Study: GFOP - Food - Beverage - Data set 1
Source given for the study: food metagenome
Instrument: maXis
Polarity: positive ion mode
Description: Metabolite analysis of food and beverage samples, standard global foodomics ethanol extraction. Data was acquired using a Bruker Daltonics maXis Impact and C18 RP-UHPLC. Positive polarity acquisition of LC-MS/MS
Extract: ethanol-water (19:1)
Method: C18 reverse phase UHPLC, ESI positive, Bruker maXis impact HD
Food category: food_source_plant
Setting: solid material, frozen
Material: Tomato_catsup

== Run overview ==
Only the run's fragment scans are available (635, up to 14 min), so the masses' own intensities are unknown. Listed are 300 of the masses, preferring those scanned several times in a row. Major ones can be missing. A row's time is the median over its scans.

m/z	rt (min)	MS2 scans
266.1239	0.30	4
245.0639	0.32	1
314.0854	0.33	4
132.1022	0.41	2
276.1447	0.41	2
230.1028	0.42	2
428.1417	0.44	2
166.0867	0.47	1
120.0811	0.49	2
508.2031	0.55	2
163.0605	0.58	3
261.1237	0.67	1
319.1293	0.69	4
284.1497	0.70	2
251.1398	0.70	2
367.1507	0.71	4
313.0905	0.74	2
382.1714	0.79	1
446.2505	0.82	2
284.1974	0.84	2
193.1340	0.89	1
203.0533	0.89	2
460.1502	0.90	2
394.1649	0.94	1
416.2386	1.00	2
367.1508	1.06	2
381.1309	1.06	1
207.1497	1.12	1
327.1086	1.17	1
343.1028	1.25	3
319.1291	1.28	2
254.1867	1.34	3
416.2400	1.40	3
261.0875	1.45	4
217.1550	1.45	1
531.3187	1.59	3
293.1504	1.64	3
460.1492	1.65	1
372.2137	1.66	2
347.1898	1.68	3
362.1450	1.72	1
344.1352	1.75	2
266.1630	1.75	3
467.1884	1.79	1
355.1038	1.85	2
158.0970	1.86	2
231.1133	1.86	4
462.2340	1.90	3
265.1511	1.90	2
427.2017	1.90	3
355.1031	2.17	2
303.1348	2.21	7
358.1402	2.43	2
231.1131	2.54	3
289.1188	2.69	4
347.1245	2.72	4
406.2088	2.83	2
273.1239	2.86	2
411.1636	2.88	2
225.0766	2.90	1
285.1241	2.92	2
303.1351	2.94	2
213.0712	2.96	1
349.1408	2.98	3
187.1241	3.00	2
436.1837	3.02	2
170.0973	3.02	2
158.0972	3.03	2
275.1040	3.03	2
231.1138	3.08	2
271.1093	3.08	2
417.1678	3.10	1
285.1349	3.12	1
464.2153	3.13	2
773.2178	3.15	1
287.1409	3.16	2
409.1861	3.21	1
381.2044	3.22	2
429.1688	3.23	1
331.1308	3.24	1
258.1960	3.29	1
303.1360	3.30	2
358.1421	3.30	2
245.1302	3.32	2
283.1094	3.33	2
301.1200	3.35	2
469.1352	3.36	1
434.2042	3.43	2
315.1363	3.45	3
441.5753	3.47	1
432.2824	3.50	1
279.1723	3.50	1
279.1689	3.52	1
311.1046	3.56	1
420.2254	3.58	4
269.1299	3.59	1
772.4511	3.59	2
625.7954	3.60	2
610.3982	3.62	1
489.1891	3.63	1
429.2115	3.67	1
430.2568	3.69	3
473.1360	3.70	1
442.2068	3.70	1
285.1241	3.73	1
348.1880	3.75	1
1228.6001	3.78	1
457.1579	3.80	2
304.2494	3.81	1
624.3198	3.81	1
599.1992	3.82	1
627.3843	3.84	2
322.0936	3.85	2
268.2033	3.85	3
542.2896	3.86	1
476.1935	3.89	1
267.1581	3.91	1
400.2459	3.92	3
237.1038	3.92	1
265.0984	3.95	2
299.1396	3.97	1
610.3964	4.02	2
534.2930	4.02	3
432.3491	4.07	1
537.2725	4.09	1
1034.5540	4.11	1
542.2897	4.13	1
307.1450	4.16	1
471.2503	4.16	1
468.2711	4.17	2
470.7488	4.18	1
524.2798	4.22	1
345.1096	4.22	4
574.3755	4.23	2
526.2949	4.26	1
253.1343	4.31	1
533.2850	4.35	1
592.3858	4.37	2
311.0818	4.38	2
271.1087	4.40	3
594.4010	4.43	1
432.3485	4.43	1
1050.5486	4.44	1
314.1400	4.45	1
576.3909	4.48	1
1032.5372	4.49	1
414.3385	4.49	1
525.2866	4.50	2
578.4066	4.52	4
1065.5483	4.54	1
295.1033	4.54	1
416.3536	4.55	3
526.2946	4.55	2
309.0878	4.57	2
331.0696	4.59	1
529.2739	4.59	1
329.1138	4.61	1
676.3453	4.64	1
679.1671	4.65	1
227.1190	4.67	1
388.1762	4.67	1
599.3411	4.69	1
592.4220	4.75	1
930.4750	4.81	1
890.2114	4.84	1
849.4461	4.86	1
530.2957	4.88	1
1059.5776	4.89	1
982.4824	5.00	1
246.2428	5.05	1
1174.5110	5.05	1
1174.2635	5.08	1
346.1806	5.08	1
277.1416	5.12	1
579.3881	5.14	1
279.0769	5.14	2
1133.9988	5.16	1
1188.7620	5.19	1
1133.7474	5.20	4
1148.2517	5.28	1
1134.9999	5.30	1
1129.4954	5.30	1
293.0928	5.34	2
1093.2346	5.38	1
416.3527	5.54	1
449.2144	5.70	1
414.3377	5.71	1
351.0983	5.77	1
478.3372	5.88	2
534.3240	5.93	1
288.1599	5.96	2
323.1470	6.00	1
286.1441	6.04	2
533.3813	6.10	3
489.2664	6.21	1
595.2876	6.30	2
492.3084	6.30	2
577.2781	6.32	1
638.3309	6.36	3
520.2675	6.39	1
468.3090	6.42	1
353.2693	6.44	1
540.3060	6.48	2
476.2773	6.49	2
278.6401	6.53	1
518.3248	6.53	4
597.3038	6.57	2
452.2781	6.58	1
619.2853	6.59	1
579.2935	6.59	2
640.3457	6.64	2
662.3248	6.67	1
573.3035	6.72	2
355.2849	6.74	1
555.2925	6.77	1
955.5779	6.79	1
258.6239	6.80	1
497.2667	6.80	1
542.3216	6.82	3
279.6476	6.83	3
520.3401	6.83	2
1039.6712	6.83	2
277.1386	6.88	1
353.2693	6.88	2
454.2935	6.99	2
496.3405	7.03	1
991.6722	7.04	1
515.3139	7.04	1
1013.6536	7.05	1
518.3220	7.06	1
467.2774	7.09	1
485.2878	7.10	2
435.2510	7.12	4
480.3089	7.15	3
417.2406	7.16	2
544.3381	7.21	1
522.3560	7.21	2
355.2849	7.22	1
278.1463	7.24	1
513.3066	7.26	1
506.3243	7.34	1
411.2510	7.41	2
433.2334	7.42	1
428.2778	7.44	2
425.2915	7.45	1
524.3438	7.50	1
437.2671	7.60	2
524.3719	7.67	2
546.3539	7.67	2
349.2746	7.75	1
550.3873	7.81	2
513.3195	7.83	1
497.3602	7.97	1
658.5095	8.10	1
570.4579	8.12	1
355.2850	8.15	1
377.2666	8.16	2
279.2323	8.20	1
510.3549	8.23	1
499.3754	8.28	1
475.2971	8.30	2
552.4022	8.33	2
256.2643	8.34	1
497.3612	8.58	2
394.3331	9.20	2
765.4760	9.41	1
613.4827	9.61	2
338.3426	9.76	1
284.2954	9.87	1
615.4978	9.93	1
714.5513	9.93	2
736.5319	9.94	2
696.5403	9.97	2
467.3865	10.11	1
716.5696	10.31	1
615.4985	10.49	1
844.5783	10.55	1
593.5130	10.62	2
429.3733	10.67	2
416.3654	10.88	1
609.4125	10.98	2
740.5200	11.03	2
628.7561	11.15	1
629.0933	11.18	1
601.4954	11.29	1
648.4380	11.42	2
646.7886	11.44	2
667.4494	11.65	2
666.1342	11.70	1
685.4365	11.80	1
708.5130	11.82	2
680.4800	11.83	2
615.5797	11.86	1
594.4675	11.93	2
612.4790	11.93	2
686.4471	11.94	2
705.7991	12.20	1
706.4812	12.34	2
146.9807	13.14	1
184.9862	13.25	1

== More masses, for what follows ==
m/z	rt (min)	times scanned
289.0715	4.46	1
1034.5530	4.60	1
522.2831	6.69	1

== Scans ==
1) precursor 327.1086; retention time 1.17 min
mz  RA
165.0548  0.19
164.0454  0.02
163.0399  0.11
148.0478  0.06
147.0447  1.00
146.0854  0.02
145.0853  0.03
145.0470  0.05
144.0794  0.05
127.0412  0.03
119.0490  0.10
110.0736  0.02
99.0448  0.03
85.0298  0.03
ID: [M+H]+ of C15H18O8; probably Coumaroyl Hexoside, O=C(C=Cc1ccc(O)cc1)OC1OC(CO)C(O)C(O)C1O or a near isomer.
Chance of each structure for C15H18O8 [M+H]+: 0.29 Coumaroyl Hexoside, O=C(C=Cc1ccc(O)cc1)OC1OC(CO)C(O)C(O)C1O; 0.07 O=C(O)C=Cc1ccc(OC2OC(CO)C(O)C(O)C2O)cc1; 0.04 O=C(C=Cc1ccccc1O)OC1OC(CO)C(O)C(O)C1O; 0.03 O=C(C=Cc1ccc(O)cc1)OCC1OC(O)C(O)C(O)C1O; 0.03 O=c1ccc2c(o1)CC(OC1OC(CO)C(O)C(O)C1O)C=C2; 0.54 something else
Fragment ions: 119.0490 = C8H7O+; 147.0447 = C9H7O2+; 163.0399 = C9H7O3+; 165.0548 = C9H9O3+

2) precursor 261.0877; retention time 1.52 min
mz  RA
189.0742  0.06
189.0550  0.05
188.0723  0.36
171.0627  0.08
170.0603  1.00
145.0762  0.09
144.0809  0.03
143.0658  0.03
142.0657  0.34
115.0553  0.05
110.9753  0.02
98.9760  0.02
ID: [M+H]+ of C13H12N2O4; best candidate, uncertain: O=C(O)C1Cc2c([nH]c3ccccc23)C(C(=O)O)N1.
Chance of each structure for C13H12N2O4 [M+H]+: 0.59 O=C(O)C1Cc2c([nH]c3ccccc23)C(C(=O)O)N1; 0.41 something else
Fragment ions: 115.0553 = C9H7+; 142.0657 = C10H8N+; 145.0762 = C9H9N2+; 170.0603 = C11H8NO+ (loss of C2H5NO3); 188.0723 = C11H10NO2+ (loss of C2H3NO2); 189.0550 = C11H9O3+ (loss of C2H4N2O)

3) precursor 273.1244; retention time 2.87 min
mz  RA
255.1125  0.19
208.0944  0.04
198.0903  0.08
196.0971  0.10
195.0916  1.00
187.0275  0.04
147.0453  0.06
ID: [M+H]+ of C15H16N2O3; best candidate, uncertain: 4-(9H-Pyrido[3,4-b]indol-1-yl)-1,2,4-butanetriol, OCC(O)CC(O)c1nccc2c1[nH]c1ccccc12. Class: Harmala alkaloids.
Chance of each structure for C15H16N2O3 [M+H]+: 0.54 4-(9H-Pyrido[3,4-b]indol-1-yl)-1,2,4-butanetriol, OCC(O)CC(O)c1nccc2c1[nH]c1ccccc12; 0.03 Cc1cnc(C(O)C(O)CO)c2[nH]c3ccccc3c12 (in silico); 0.43 something else
Fragment ions: 147.0453 = C9H7O2+; 195.0916 = C13H11N2+ (loss of C2H6O3)

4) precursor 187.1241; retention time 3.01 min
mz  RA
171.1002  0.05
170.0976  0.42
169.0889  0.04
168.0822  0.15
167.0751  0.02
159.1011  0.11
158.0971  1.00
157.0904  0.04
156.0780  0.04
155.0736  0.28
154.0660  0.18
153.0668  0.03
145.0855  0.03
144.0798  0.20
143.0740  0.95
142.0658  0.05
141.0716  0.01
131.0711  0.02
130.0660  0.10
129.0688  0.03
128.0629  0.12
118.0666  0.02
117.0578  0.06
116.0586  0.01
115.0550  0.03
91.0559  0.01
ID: [M+H]+ of C12H14N2; best candidate, uncertain: Tetrahydroharman, CC1NCCc2c1[nH]c1ccccc21.
Chance of each structure for C12H14N2 [M+H]+: 0.63 Tetrahydroharman, CC1NCCc2c1[nH]c1ccccc21; 0.06 1-methyl-2,3,4,5-tetrahydro-1H-pyrido[4,3-b]indole, CC1NCCc2[nH]c3ccccc3c21; 0.31 something else
Fragment ions: 128.0629 = C10H8+•; 130.0660 = C9H8N+ (loss of C3H7N); 142.0658 = C10H8N+ (loss of C2H7N); 143.0740 = C10H9N+•; 155.0736 = C11H9N+•; 158.0971 = C11H12N+ (loss of CH3N); 170.0976 = C12H12N+ (loss of NH3)

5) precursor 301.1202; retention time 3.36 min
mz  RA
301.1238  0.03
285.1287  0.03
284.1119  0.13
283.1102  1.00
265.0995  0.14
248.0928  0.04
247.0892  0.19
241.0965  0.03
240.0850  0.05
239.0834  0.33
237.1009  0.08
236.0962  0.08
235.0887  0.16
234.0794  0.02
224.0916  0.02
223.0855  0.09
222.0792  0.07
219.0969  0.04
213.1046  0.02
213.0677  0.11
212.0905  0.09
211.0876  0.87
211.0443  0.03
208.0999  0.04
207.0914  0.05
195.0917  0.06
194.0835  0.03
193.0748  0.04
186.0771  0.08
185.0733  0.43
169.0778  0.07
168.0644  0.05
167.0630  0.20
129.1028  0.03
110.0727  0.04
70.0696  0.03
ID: [M+H]+ of C16H16N2O4; best candidate, uncertain: 3,4,5-trihydroxy-1-(9H-pyrido[3,4-b]indol-1-yl)pentan-1-one, O=C(CC(O)C(O)CO)c1nccc2c1[nH]c1ccccc12. Class: Harmala alkaloids.
Chance of each structure for C16H16N2O4 [M+H]+: 0.53 3,4,5-trihydroxy-1-(9H-pyrido[3,4-b]indol-1-yl)pentan-1-one, O=C(CC(O)C(O)CO)c1nccc2c1[nH]c1ccccc12; 0.47 something else
Fragment ions: 195.0917 = C13H11N2+; 211.0876 = C13H11N2O+ (loss of C3H6O3); 213.0677 = C12H9N2O2+ (loss of C4H8O2); 239.0834 = C14H11N2O2+ (loss of C2H6O2); 283.1102 = C16H15N2O3+ (loss of H2O)

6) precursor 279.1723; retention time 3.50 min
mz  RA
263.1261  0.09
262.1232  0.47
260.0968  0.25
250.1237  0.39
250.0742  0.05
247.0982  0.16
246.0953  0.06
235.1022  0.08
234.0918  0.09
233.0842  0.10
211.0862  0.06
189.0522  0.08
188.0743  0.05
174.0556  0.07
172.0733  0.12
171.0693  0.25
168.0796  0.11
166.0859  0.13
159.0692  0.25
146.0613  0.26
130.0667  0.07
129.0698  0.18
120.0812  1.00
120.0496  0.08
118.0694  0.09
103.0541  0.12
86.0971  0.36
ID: [M+H]+ of C15H22N2O3; a weak lead is 2-[[(2S)-2-amino-3-phenylpropanoyl]amino]hexanoic acid, CCCCC(NC(=O)C(N)Cc1ccccc1)C(=O)O or something close to it. A better scan would help confirm this.
Fragment ions: 86.0971 = C5H12N+; 103.0541 = C8H7+; 120.0812 = C8H10N+; 129.0698 = C10H9+; 146.0613 = C9H8NO+; 159.0692 = C10H9NO+•; 168.0796 = C9H12O3+•

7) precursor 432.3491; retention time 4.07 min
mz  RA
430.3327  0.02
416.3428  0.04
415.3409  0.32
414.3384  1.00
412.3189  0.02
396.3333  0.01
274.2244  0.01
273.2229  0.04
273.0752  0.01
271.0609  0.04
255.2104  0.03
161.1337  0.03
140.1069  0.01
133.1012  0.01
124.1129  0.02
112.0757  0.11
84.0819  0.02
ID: [M+H]+ of C27H45NO3; a weak lead is CC1CNC2C(C)C3C(CC4C5CCC6CC(O)CCC6(C)C5CCC43C)OC2(O)C1 or something close to it. Class: Steroids and steroid derivatives.
Chance of each structure for C27H45NO3 [M+H]+: 0.35 CC1CNC2C(C)C3C(CC4C5CCC6CC(O)CCC6(C)C5CCC43C)OC2(O)C1; 0.06 CC1CNC2(CC1O)OC1CC3C4CCC5CC(O)CCC5(C)C4CCC3(C)C1C2C; 0.03 Peimine, CC1CCC2N(C1)CC1C3CC4C(CC(O)C5CC(O)CCC54C)C3CCC1C2(C)O; 0.56 something else
Fragment ions: 112.0757 = C6H10NO+; 273.2229 = C19H29O+; 414.3384 = C27H44NO2+ (loss of H2O)

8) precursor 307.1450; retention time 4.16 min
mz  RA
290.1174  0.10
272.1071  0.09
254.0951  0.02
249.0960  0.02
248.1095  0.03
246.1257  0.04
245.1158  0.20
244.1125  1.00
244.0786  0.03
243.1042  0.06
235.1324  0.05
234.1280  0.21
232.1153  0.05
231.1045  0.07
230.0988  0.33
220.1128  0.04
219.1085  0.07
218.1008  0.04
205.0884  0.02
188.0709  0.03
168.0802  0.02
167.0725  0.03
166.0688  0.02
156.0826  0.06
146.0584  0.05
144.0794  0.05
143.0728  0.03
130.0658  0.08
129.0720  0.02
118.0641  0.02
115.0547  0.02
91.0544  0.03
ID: [M+H]+ of C19H18N2O2; best candidate, uncertain: O=C(O)C1Cc2c([nH]c3ccccc23)C(Cc2ccccc2)N1.
Chance of each structure for C19H18N2O2 [M+H]+: 0.69 O=C(O)C1Cc2c([nH]c3ccccc23)C(Cc2ccccc2)N1; 0.31 something else
Fragment ions: 130.0658 = C9H8N+; 234.1280 = C17H16N+ (loss of C2H3NO2); 244.1125 = C18H14N+ (loss of CH5NO2); 272.1071 = C19H14NO+ (loss of H2O + NH3); 290.1174 = C19H16NO2+ (loss of NH3)

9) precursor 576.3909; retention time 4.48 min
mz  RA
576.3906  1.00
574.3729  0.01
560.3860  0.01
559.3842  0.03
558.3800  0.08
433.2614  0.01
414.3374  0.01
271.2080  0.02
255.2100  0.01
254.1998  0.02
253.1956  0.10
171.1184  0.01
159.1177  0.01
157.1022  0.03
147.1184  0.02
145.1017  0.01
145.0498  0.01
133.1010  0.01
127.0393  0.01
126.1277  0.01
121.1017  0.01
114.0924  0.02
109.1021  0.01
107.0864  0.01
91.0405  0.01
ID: [M+H]+ of C33H53NO7; a weak lead is 3beta-{O-glucopyranosyloxy}-22alphaN-spirosol-5-ene, CC1CCC2(NC1)OC1CC3C4CC=C5CC(OC6OC(CO)C(O)C(O)C6O)CCC5(C)C4CCC3(C)C1C2C or something close to it.
Fragment ions: 107.0864 = C8H11+; 109.1021 = C8H13+; 114.0924 = C6H12NO+; 121.1017 = C9H13+; 126.1277 = C8H16N+; 127.0393 = C6H7O3+; 133.1010 = C10H13+; 145.0498 = C6H9O4+; 145.1017 = C11H13+; 157.1022 = C12H13+; 159.1177 = C12H15+; 171.1184 = C13H15+; 253.1956 = C19H25+; 271.2080 = C19H27O+; 414.3374 = C27H44NO2+; 433.2614 = C25H37O6+; 558.3800 = C33H52NO6+ (loss of H2O); 576.3906 = C33H54NO7+ precursor

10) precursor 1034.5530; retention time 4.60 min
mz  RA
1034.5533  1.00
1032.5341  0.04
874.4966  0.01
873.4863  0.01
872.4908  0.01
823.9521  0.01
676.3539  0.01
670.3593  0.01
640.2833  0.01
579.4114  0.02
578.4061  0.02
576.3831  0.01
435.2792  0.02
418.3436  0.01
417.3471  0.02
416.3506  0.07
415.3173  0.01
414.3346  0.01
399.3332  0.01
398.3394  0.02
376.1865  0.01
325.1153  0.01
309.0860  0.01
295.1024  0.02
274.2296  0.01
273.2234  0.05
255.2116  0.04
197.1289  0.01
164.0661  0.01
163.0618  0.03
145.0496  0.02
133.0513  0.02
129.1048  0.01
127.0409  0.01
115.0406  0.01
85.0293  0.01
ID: [M+H]+ of C50H83NO21; probably Tomatine, CC1CCC2(NC1)OC1CC3C4CCC5CC(OC6OC(CO)C(OC7OC(CO)C(O)C(OC8OCC(O)C(O)C8O)C7OC7OC(CO)C(O)C(O)C7O)C(O)C6O)CCC5(C)C4CCC3(C)C1C2C or a near isomer. Class: Steroids and steroid derivatives.
Fragment ions: 85.0293 = C4H5O2+; 145.0496 = C6H9O4+; 255.2116 = C19H27+; 273.2234 = C19H29O+; 295.1024 = C11H19O9+; 309.0860 = C14H15NO7+•; 325.1153 = C12H21O10+; 435.2792 = C28H37NO3+•; 578.4061 = C33H56NO7+; 579.4114 = C30H59O10+; 640.2833 = C27H46NO16+; 670.3593 = C34H54O13+•; 872.4908 = C40H74NO19+; 873.4863 = C44H73O17+; 874.4966 = C47H72NO14+; 1034.5533 = C50H84NO21+ precursor

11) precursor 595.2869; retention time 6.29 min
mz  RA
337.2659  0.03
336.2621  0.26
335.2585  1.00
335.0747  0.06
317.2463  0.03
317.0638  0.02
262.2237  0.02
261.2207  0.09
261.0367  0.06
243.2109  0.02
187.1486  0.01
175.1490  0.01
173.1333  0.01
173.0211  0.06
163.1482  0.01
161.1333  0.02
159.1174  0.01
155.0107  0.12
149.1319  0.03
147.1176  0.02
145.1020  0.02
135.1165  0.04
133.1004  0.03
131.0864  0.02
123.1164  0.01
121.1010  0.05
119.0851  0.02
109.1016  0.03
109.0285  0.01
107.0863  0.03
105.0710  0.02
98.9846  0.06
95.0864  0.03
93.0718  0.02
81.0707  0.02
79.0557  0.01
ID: Likely the lipid LPI 18:3 (C27H47O12P, [M+H]+).
Fragment ions: 98.9846 = H4O4P+; 121.1010 = C9H13+; 155.0107 = C3H8O5P+; 173.0211 = C3H10O6P+; 335.0747 = C9H20O11P+; 335.2585 = C21H35O3+

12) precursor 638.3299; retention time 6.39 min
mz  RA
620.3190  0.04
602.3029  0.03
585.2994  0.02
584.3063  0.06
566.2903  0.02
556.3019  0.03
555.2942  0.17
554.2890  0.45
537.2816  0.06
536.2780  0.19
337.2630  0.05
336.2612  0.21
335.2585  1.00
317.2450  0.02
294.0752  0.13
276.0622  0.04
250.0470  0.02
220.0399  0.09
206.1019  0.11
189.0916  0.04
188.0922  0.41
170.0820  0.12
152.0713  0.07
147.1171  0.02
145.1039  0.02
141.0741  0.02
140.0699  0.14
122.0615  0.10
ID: [M+H]+ of C29H52NO12P; a weak lead is Hexosyl LPE 18:3, CCC=CCC=CCC=CCCCCCCCC(=O)OC(CO)COP(=O)(O)OCCNC1OC(CO)C(O)C(O)C1O or something close to it.
Chance of each structure for C29H52NO12P [M+H]+: 0.19 Hexosyl LPE 18:3, CCC=CCC=CCC=CCCCCCCCC(=O)OC(CO)COP(=O)(O)OCCNC1OC(CO)C(O)C(O)C1O; 0.07 CCC=CCC=CCC=CCCCCCCCC(=O)OCC(O)COP(=O)(O)OCCNCC1(O)OCC(O)C(O)C1O (in silico); 0.04 CCC=CCC=CCC=CCCCCCCCC(=O)OC(CO)COP(=O)(O)OCCNCC1(O)OCC(O)C(O)C1O (in silico); 0.70 something else
Fragment ions: 122.0615 = C7H8NO+; 152.0713 = C8H10NO2+; 170.0820 = C8H12NO3+; 188.0922 = C8H14NO4+; 189.0916 = C12H13O2+; 294.0752 = C10H17NO7P+; 335.2585 = C21H35O3+; 536.2780 = C28H43NO7P+; 554.2890 = C28H45NO8P+

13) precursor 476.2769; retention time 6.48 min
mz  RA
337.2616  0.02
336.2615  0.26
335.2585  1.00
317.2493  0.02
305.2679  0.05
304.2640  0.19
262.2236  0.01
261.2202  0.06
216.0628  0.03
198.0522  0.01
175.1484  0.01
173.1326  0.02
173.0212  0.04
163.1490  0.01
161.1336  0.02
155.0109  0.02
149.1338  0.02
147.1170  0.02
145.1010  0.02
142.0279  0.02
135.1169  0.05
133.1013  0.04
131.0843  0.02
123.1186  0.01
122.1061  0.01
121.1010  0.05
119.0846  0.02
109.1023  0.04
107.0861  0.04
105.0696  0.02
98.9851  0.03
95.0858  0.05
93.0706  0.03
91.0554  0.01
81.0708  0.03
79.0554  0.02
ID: Lipid: LPE 18:3 (C23H42NO7P, [M+H]+).
Fragment ions: 95.0858 = C7H11+; 109.1023 = C8H13+; 121.1010 = C9H13+; 135.1169 = C10H15+; 304.2640 = C20H34NO+; 335.2585 = C21H35O3+

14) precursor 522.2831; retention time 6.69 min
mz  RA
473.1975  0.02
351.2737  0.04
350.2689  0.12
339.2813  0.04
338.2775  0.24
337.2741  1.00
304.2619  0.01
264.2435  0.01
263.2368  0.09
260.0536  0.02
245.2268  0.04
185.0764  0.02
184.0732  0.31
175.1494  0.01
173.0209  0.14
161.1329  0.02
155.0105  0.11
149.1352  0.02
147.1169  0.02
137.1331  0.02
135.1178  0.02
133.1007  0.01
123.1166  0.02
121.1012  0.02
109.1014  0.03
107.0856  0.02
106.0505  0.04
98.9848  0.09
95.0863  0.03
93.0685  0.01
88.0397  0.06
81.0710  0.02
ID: Likely the lipid LPS 18:2 (C24H44NO9P, [M+H]+).
Fragment ions: 88.0397 = C3H6NO2+; 98.9848 = H4O4P+; 155.0105 = C3H8O5P+; 173.0209 = C3H10O6P+; 184.0732 = C5H15NO4P+; 263.2368 = C18H31O+; 337.2741 = C21H37O3+; 350.2689 = C21H36NO3+

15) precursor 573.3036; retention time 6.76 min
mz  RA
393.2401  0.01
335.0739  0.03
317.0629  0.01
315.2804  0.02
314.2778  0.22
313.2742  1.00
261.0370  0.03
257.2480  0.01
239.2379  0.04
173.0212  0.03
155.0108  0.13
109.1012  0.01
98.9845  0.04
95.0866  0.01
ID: Likely the lipid LPI 16:0 (C25H49O12P, [M+H]+).
Fragment ions: 155.0108 = C3H8O5P+; 313.2742 = C19H37O3+

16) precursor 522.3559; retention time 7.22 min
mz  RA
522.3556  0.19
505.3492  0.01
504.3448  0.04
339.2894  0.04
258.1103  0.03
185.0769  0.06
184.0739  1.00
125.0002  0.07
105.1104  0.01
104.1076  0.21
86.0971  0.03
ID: Level 3: LPC 18:1 | C26H52NO7P | [M+H]+.
Fragment ions: 104.1076 = C5H14NO+; 125.0002 = C2H6O4P+; 184.0739 = C5H15NO4P+; 339.2894 = C21H39O3+; 504.3448 = C26H51NO6P+ (loss of H2O); 522.3556 = C26H53NO7P+ precursor

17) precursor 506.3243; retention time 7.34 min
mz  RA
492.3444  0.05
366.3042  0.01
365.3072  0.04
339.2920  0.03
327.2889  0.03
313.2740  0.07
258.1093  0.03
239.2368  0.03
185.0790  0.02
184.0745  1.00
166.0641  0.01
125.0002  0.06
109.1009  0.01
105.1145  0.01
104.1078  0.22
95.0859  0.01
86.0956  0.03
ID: lysophosphatidylcholine; LPC 17:2; C25H48NO7P; [M+H]+.
Fragment ions: 104.1078 = C5H14NO+; 125.0002 = C2H6O4P+; 184.0745 = C5H15NO4P+; 313.2740 = C19H37O3+

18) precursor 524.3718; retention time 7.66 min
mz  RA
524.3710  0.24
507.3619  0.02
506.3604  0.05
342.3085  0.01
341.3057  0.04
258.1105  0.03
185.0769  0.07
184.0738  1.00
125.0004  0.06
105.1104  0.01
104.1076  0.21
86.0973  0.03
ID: [M+H]+ of LPC 18:0, C26H54NO7P (rule-based lipid annotation).
Fragment ions: 104.1076 = C5H14NO+; 125.0004 = C2H6O4P+; 184.0738 = C5H15NO4P+; 341.3057 = C21H41O3+; 506.3604 = C26H53NO6P+ (loss of H2O); 524.3710 = C26H55NO7P+ precursor

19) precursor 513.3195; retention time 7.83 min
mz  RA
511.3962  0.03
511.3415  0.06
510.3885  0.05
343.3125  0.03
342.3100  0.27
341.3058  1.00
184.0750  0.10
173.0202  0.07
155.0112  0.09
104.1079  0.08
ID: Likely the lipid LPG 18:0 (C24H49O9P, [M+H]+).
Fragment ions: 155.0112 = C3H8O5P+; 341.3058 = C21H41O3+

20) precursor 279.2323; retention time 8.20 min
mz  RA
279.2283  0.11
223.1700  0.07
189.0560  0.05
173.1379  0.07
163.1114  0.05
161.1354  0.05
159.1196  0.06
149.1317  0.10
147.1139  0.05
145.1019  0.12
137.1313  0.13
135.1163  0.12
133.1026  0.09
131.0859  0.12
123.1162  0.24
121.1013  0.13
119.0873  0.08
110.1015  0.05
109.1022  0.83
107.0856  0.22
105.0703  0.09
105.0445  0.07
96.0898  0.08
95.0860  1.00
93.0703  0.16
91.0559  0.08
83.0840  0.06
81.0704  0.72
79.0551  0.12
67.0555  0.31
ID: Likely the lipid FA 18:3 (C18H30O2, [M+H]+).
Fragment ions: 67.0555 = C5H7+; 79.0551 = C6H7+; 81.0704 = C6H9+; 93.0703 = C7H9+; 95.0860 = C7H11+; 105.0703 = C8H9+; 107.0856 = C8H11+; 109.1022 = C8H13+; 121.1013 = C9H13+; 131.0859 = C10H11+; 133.1026 = C10H13+; 145.1019 = C11H13+; 223.1700 = C14H23O2+ (loss of C4H8)

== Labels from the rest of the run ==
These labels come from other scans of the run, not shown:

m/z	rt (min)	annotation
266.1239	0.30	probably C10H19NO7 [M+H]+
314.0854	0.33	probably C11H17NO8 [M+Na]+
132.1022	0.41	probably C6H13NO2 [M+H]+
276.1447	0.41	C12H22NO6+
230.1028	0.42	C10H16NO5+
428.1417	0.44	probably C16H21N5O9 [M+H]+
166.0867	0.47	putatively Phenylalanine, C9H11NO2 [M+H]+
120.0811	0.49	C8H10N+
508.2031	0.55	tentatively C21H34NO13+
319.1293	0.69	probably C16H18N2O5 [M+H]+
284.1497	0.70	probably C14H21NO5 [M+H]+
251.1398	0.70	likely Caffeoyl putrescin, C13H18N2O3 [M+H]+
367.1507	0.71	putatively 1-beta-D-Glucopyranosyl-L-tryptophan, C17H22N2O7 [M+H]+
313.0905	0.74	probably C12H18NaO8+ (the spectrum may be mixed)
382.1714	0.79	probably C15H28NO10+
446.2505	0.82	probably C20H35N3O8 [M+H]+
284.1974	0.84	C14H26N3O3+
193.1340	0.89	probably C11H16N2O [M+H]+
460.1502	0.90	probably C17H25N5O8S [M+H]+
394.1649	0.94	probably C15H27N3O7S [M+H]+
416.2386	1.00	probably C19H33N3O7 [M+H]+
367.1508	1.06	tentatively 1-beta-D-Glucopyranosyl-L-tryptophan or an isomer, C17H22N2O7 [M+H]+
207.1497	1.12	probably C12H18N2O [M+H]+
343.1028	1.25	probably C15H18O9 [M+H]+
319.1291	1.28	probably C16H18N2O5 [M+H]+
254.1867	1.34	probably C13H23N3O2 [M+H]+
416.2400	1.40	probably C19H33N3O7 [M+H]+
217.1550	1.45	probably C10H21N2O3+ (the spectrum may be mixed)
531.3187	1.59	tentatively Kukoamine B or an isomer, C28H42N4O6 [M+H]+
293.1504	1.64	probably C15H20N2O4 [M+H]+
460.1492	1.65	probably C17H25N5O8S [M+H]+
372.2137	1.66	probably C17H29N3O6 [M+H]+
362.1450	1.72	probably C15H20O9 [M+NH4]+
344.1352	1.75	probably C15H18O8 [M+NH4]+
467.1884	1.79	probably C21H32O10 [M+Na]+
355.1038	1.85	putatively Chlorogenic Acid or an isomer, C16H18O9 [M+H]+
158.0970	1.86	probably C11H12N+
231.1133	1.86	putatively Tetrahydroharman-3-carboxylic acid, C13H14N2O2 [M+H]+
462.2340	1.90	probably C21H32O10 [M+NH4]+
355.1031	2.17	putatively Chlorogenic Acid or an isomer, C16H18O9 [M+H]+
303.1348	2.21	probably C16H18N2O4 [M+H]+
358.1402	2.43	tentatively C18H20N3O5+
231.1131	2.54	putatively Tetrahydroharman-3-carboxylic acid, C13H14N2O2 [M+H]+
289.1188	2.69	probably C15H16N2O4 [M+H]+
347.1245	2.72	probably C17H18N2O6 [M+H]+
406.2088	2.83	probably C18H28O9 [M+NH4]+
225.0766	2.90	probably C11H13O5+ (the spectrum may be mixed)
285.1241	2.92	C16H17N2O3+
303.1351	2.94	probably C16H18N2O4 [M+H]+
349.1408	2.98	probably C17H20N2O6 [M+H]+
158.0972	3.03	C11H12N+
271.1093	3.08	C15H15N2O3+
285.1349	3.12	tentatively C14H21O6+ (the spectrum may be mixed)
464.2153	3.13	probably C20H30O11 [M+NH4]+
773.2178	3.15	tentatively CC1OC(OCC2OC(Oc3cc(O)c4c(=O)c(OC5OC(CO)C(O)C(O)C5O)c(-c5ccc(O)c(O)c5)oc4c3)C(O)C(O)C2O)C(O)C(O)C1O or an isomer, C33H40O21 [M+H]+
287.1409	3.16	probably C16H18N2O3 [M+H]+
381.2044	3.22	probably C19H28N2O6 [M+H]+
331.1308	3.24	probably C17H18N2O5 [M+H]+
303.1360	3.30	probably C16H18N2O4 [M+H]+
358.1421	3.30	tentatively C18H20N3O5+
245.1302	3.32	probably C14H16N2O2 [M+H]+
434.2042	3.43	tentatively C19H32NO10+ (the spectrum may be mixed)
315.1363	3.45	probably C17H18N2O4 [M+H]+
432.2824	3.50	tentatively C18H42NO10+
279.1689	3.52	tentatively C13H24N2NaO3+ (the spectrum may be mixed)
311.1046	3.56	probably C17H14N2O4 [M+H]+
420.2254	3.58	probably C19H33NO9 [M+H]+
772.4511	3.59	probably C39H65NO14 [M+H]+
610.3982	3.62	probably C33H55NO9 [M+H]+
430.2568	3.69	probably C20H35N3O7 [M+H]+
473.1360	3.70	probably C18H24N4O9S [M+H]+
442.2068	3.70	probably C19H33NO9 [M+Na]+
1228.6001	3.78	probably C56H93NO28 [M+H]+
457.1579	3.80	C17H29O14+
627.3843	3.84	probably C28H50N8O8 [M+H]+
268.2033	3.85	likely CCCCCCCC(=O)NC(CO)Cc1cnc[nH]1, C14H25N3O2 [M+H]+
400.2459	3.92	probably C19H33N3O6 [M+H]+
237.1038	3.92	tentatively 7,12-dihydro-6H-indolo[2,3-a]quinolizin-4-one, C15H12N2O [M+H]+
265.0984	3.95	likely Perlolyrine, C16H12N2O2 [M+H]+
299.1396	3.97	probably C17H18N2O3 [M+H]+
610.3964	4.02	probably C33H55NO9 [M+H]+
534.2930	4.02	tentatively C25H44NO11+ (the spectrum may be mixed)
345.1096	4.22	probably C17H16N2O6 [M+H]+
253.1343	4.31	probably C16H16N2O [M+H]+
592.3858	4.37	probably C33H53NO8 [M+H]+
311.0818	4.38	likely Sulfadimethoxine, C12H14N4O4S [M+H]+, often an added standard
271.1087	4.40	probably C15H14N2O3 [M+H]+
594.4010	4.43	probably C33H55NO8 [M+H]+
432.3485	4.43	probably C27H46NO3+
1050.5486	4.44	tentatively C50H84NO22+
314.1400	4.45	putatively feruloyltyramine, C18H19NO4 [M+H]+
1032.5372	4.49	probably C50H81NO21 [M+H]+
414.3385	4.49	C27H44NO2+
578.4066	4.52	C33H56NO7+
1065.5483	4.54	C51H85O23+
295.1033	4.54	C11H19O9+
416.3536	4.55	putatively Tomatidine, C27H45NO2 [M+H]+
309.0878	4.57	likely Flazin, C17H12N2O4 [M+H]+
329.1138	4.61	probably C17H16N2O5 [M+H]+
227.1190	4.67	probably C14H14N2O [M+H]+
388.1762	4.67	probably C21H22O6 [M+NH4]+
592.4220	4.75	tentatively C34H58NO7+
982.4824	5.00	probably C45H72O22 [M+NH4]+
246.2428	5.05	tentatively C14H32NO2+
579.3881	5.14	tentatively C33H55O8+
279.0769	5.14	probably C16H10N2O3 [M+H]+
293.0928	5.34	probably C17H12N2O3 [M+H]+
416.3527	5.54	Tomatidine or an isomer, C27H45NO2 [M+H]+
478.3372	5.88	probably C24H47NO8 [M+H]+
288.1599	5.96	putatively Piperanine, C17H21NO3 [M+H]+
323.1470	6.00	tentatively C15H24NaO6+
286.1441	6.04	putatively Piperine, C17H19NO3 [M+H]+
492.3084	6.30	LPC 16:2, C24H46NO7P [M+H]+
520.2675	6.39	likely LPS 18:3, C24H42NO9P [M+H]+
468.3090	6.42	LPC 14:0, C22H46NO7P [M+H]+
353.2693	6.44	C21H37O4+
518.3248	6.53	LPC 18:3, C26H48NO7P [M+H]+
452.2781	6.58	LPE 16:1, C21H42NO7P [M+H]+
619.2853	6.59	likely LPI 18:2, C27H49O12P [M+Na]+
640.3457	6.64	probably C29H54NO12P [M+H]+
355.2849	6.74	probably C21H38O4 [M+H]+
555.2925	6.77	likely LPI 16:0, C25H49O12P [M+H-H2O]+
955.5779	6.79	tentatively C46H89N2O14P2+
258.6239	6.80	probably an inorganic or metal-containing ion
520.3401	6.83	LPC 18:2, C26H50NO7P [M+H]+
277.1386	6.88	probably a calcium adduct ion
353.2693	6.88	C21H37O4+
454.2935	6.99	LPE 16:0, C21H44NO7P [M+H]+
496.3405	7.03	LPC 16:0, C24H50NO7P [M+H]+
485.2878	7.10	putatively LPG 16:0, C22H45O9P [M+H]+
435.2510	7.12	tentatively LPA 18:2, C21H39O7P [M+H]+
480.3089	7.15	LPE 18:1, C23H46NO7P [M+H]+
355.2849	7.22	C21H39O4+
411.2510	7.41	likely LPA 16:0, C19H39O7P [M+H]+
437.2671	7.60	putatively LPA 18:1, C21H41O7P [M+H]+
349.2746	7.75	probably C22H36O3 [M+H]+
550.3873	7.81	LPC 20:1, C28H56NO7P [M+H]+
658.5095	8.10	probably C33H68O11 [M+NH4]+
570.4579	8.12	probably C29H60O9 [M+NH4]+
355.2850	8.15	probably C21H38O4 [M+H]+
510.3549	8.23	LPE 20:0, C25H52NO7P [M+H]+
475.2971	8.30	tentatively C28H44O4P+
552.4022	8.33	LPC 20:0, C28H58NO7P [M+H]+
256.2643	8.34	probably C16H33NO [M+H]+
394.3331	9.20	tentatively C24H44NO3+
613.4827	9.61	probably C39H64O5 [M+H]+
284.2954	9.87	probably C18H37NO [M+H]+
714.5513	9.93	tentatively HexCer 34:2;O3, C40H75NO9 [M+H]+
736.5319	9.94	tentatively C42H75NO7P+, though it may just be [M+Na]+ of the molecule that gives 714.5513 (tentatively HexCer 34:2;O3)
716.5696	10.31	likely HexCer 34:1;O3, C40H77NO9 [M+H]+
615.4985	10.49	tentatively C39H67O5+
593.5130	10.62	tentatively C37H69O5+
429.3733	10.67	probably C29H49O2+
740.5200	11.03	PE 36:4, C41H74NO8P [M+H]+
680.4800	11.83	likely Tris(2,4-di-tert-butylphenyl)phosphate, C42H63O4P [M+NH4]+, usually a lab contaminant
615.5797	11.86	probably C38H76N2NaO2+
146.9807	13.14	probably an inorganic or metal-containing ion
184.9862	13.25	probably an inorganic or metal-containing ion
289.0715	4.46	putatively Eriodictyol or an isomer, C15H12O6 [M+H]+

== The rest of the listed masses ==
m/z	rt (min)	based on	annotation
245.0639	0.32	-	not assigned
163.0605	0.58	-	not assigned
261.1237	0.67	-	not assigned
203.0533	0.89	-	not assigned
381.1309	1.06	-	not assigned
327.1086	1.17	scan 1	likely Coumaroyl Hexoside or an isomer, C15H18O8 [M+H]+
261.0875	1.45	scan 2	tentatively O=C(O)C1Cc2c([nH]c3ccccc23)C(C(=O)O)N1, C13H12N2O4 [M+H]+
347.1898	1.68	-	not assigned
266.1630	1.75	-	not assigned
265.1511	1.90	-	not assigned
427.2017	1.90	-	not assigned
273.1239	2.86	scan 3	tentatively 4-(9H-Pyrido[3,4-b]indol-1-yl)-1,2,4-butanetriol, C15H16N2O3 [M+H]+
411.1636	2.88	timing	probably [M+Na]+ of the molecule that gives 406.2088 (C18H28O9)
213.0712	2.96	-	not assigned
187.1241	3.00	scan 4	tentatively Tetrahydroharman, C12H14N2 [M+H]+
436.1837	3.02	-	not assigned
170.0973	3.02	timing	probably [M+H-NH3]+ of the molecule that gives 187.1241 (tentatively Tetrahydroharman)
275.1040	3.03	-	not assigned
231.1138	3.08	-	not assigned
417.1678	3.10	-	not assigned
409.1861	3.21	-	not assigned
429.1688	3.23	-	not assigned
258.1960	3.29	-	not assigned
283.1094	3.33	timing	probably [M+H-H2O]+ of the molecule that gives 301.1200 (C16H16N2O4)
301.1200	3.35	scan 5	tentatively 3,4,5-trihydroxy-1-(9H-pyrido[3,4-b]indol-1-yl)pentan-1-one, C16H16N2O4 [M+H]+
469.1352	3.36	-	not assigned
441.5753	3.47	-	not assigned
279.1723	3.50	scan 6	tentatively 2-[[(2S)-2-amino-3-phenylpropanoyl]amino]hexanoic acid or an isomer, C15H22N2O3 [M+H]+
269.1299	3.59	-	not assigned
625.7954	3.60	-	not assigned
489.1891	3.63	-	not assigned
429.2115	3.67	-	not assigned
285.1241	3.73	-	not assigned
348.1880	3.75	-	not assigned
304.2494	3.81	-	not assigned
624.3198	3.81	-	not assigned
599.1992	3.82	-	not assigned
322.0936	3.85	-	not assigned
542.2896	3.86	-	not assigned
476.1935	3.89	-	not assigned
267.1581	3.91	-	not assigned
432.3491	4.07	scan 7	tentatively CC1CNC2C(C)C3C(CC4C5CCC6CC(O)CCC6(C)C5CCC43C)OC2(O)C1 or an isomer, C27H45NO3 [M+H]+
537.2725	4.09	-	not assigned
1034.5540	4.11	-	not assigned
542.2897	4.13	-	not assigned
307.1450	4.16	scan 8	tentatively O=C(O)C1Cc2c([nH]c3ccccc23)C(Cc2ccccc2)N1, C19H18N2O2 [M+H]+
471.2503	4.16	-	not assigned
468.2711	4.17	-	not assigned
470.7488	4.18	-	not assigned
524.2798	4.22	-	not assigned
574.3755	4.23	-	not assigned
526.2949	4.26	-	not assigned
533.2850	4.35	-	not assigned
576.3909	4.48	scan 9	tentatively 3beta-{O-glucopyranosyloxy}-22alphaN-spirosol-5-ene or an isomer, C33H53NO7 [M+H]+
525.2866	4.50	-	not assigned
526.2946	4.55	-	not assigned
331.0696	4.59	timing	probably [M+Na]+ of the molecule that gives 309.0878 (likely Flazin)
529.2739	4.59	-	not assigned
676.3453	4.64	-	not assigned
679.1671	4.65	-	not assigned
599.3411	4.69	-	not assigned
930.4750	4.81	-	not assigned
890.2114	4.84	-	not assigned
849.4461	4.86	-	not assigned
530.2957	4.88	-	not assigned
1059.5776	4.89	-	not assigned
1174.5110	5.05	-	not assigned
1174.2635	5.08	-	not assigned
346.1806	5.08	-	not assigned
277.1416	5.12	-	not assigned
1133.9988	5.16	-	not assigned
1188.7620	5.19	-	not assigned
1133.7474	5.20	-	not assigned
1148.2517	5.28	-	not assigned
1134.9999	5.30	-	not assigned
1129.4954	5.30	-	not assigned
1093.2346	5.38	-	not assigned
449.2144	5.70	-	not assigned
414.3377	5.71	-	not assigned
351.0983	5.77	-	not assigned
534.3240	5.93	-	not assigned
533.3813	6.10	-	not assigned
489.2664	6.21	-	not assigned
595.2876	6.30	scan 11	likely LPI 18:3, C27H47O12P [M+H]+
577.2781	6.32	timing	probably [M+H-H2O]+ of the molecule that gives 595.2876 (likely LPI 18:3)
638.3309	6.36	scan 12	tentatively Hexosyl LPE 18:3 or an isomer, C29H52NO12P [M+H]+
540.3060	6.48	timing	probably [M+Na]+ of the molecule that gives 518.3248 (LPC 18:3)
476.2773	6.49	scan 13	LPE 18:3, C23H42NO7P [M+H]+
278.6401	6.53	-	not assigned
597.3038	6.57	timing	probably [M+H]+ of the molecule that gives 619.2853 (likely LPI 18:2)
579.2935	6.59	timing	probably [M+H-H2O]+ of the molecule that gives 619.2853 (likely LPI 18:2)
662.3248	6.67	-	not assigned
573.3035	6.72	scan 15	likely LPI 16:0, C25H49O12P [M+H]+
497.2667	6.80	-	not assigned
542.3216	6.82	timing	probably [M+Na]+ of the molecule that gives 520.3401 (LPC 18:2)
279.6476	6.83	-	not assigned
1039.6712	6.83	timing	probably [2M+H]+ of the molecule that gives 520.3401 (LPC 18:2)
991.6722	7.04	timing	probably [2M+H]+ of the molecule that gives 496.3405 (LPC 16:0)
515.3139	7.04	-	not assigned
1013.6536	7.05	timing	probably [2M+Na]+ of the molecule that gives 496.3405 (LPC 16:0)
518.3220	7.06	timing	probably [M+Na]+ of the molecule that gives 496.3405 (LPC 16:0)
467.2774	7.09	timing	probably [M+H-H2O]+ of the molecule that gives 485.2878 (putatively LPG 16:0)
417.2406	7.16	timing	probably [M+H-H2O]+ of the molecule that gives 435.2510 (tentatively LPA 18:2)
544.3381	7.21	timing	probably [M+Na]+ of the molecule that gives 522.3560 (LPC 18:1)
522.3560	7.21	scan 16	LPC 18:1, C26H52NO7P [M+H]+
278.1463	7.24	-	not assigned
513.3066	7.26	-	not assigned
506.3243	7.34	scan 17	LPC 17:2, C25H48NO7P [M+H]+
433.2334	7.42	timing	probably [M+Na]+ of the molecule that gives 411.2510 (likely LPA 16:0)
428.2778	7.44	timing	probably [M+NH4]+ of the molecule that gives 411.2510 (likely LPA 16:0)
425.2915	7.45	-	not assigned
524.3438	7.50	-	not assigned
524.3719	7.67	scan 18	LPC 18:0, C26H54NO7P [M+H]+
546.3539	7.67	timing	probably [M+Na]+ of the molecule that gives 524.3719 (LPC 18:0)
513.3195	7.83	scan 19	likely LPG 18:0, C24H49O9P [M+H]+
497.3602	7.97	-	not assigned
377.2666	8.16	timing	probably [M+Na]+ of the molecule that gives 355.2850 (C21H38O4)
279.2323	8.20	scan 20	likely FA 18:3, C18H30O2 [M+H]+
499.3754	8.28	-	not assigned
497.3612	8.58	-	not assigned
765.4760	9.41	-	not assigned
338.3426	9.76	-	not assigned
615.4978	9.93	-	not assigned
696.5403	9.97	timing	probably [M+H-H2O]+ of the molecule that gives 714.5513 (tentatively HexCer 34:2;O3)
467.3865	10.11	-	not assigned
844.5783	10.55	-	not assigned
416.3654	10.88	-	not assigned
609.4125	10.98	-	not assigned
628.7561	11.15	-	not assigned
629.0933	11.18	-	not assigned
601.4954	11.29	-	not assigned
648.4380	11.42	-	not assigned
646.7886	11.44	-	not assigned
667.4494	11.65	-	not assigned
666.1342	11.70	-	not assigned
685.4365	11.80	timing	probably [M+Na]+ of the molecule that gives 680.4800 (likely Tris(2,4-di-tert-butylphenyl)phosphate), usually a lab contaminant
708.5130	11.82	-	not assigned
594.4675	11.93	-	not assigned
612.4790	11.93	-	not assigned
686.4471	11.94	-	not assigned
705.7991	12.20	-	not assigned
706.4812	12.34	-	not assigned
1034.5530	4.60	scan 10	likely Tomatine or an isomer, C50H83NO21 [M+H]+
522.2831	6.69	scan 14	likely LPS 18:2, C24H44NO9P [M+H]+

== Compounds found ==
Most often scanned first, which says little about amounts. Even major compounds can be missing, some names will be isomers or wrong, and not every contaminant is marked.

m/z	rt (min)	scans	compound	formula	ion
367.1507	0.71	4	putatively 1-beta-D-Glucopyranosyl-L-tryptophan	C17H22N2O7	[M+H]+
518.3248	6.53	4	LPC 18:3	C26H48NO7P	[M+H]+
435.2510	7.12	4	tentatively LPA 18:2	C21H39O7P	[M+H]+
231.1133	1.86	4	putatively Tetrahydroharman-3-carboxylic acid	C13H14N2O2	[M+H]+
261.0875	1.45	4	tentatively O=C(O)C1Cc2c([nH]c3ccccc23)C(C(=O)O)N1	C13H12N2O4	[M+H]+
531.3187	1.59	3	tentatively Kukoamine B or an isomer	C28H42N4O6	[M+H]+
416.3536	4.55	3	putatively Tomatidine	C27H45NO2	[M+H]+
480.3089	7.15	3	LPE 18:1	C23H46NO7P	[M+H]+
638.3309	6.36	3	tentatively Hexosyl LPE 18:3 or an isomer	C29H52NO12P	[M+H]+
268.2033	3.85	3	likely CCCCCCCC(=O)NC(CO)Cc1cnc[nH]1	C14H25N3O2	[M+H]+
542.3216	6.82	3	LPC 18:2	C26H50NO7P	probably [M+Na]+
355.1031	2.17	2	putatively Chlorogenic Acid or an isomer	C16H18O9	[M+H]+
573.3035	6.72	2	likely LPI 16:0	C25H49O12P	[M+H]+
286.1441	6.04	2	putatively Piperine	C17H19NO3	[M+H]+
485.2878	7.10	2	putatively LPG 16:0	C22H45O9P	[M+H]+
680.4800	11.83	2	likely Tris(2,4-di-tert-butylphenyl)phosphate, usually a lab contaminant	C42H63O4P	[M+NH4]+
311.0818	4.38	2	likely Sulfadimethoxine, often an added standard	C12H14N4O4S	[M+H]+
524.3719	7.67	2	LPC 18:0	C26H54NO7P	[M+H]+
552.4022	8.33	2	LPC 20:0	C28H58NO7P	[M+H]+
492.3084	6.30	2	LPC 16:2	C24H46NO7P	[M+H]+
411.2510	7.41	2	likely LPA 16:0	C19H39O7P	[M+H]+
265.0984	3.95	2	likely Perlolyrine	C16H12N2O2	[M+H]+
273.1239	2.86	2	tentatively 4-(9H-Pyrido[3,4-b]indol-1-yl)-1,2,4-butanetriol	C15H16N2O3	[M+H]+
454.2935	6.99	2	LPE 16:0	C21H44NO7P	[M+H]+
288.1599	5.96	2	putatively Piperanine	C17H21NO3	[M+H]+
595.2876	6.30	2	likely LPI 18:3	C27H47O12P	[M+H]+
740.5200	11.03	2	PE 36:4	C41H74NO8P	[M+H]+
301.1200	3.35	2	tentatively 3,4,5-trihydroxy-1-(9H-pyrido[3,4-b]indol-1-yl)pentan-1-one	C16H16N2O4	[M+H]+
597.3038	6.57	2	likely LPI 18:2	C27H49O12P	probably [M+H]+
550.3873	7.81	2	LPC 20:1	C28H56NO7P	[M+H]+
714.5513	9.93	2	tentatively HexCer 34:2;O3	C40H75NO9	[M+H]+
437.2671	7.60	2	putatively LPA 18:1	C21H41O7P	[M+H]+
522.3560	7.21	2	LPC 18:1	C26H52NO7P	[M+H]+
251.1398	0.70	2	likely Caffeoyl putrescin	C13H18N2O3	[M+H]+
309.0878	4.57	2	likely Flazin	C17H12N2O4	[M+H]+
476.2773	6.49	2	LPE 18:3	C23H42NO7P	[M+H]+
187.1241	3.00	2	tentatively Tetrahydroharman	C12H14N2	[M+H]+
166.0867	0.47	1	putatively Phenylalanine	C9H11NO2	[M+H]+
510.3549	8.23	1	LPE 20:0	C25H52NO7P	[M+H]+
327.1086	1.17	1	likely Coumaroyl Hexoside or an isomer	C15H18O8	[M+H]+
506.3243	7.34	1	LPC 17:2	C25H48NO7P	[M+H]+
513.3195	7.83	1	likely LPG 18:0	C24H49O9P	[M+H]+
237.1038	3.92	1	tentatively 7,12-dihydro-6H-indolo[2,3-a]quinolizin-4-one	C15H12N2O	[M+H]+
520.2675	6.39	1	likely LPS 18:3	C24H42NO9P	[M+H]+
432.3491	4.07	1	tentatively CC1CNC2C(C)C3C(CC4C5CCC6CC(O)CCC6(C)C5CCC43C)OC2(O)C1 or an isomer	C27H45NO3	[M+H]+
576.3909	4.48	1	tentatively 3beta-{O-glucopyranosyloxy}-22alphaN-spirosol-5-ene or an isomer	C33H53NO7	[M+H]+
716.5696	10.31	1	likely HexCer 34:1;O3	C40H77NO9	[M+H]+
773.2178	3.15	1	tentatively CC1OC(OCC2OC(Oc3cc(O)c4c(=O)c(OC5OC(CO)C(O)C(O)C5O)c(-c5ccc(O)c(O)c5)oc4c3)C(O)C(O)C2O)C(O)C(O)C1O or an isomer	C33H40O21	[M+H]+
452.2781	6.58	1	LPE 16:1	C21H42NO7P	[M+H]+
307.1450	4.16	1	tentatively O=C(O)C1Cc2c([nH]c3ccccc23)C(Cc2ccccc2)N1	C19H18N2O2	[M+H]+
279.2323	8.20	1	likely FA 18:3	C18H30O2	[M+H]+
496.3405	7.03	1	LPC 16:0	C24H50NO7P	[M+H]+
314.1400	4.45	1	putatively feruloyltyramine	C18H19NO4	[M+H]+
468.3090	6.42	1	LPC 14:0	C22H46NO7P	[M+H]+
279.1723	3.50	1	tentatively 2-[[(2S)-2-amino-3-phenylpropanoyl]amino]hexanoic acid or an isomer	C15H22N2O3	[M+H]+
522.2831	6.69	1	likely LPS 18:2	C24H44NO9P	[M+H]+
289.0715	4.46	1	putatively Eriodictyol or an isomer	C15H12O6	[M+H]+
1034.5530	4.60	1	likely Tomatine or an isomer	C50H83NO21	[M+H]+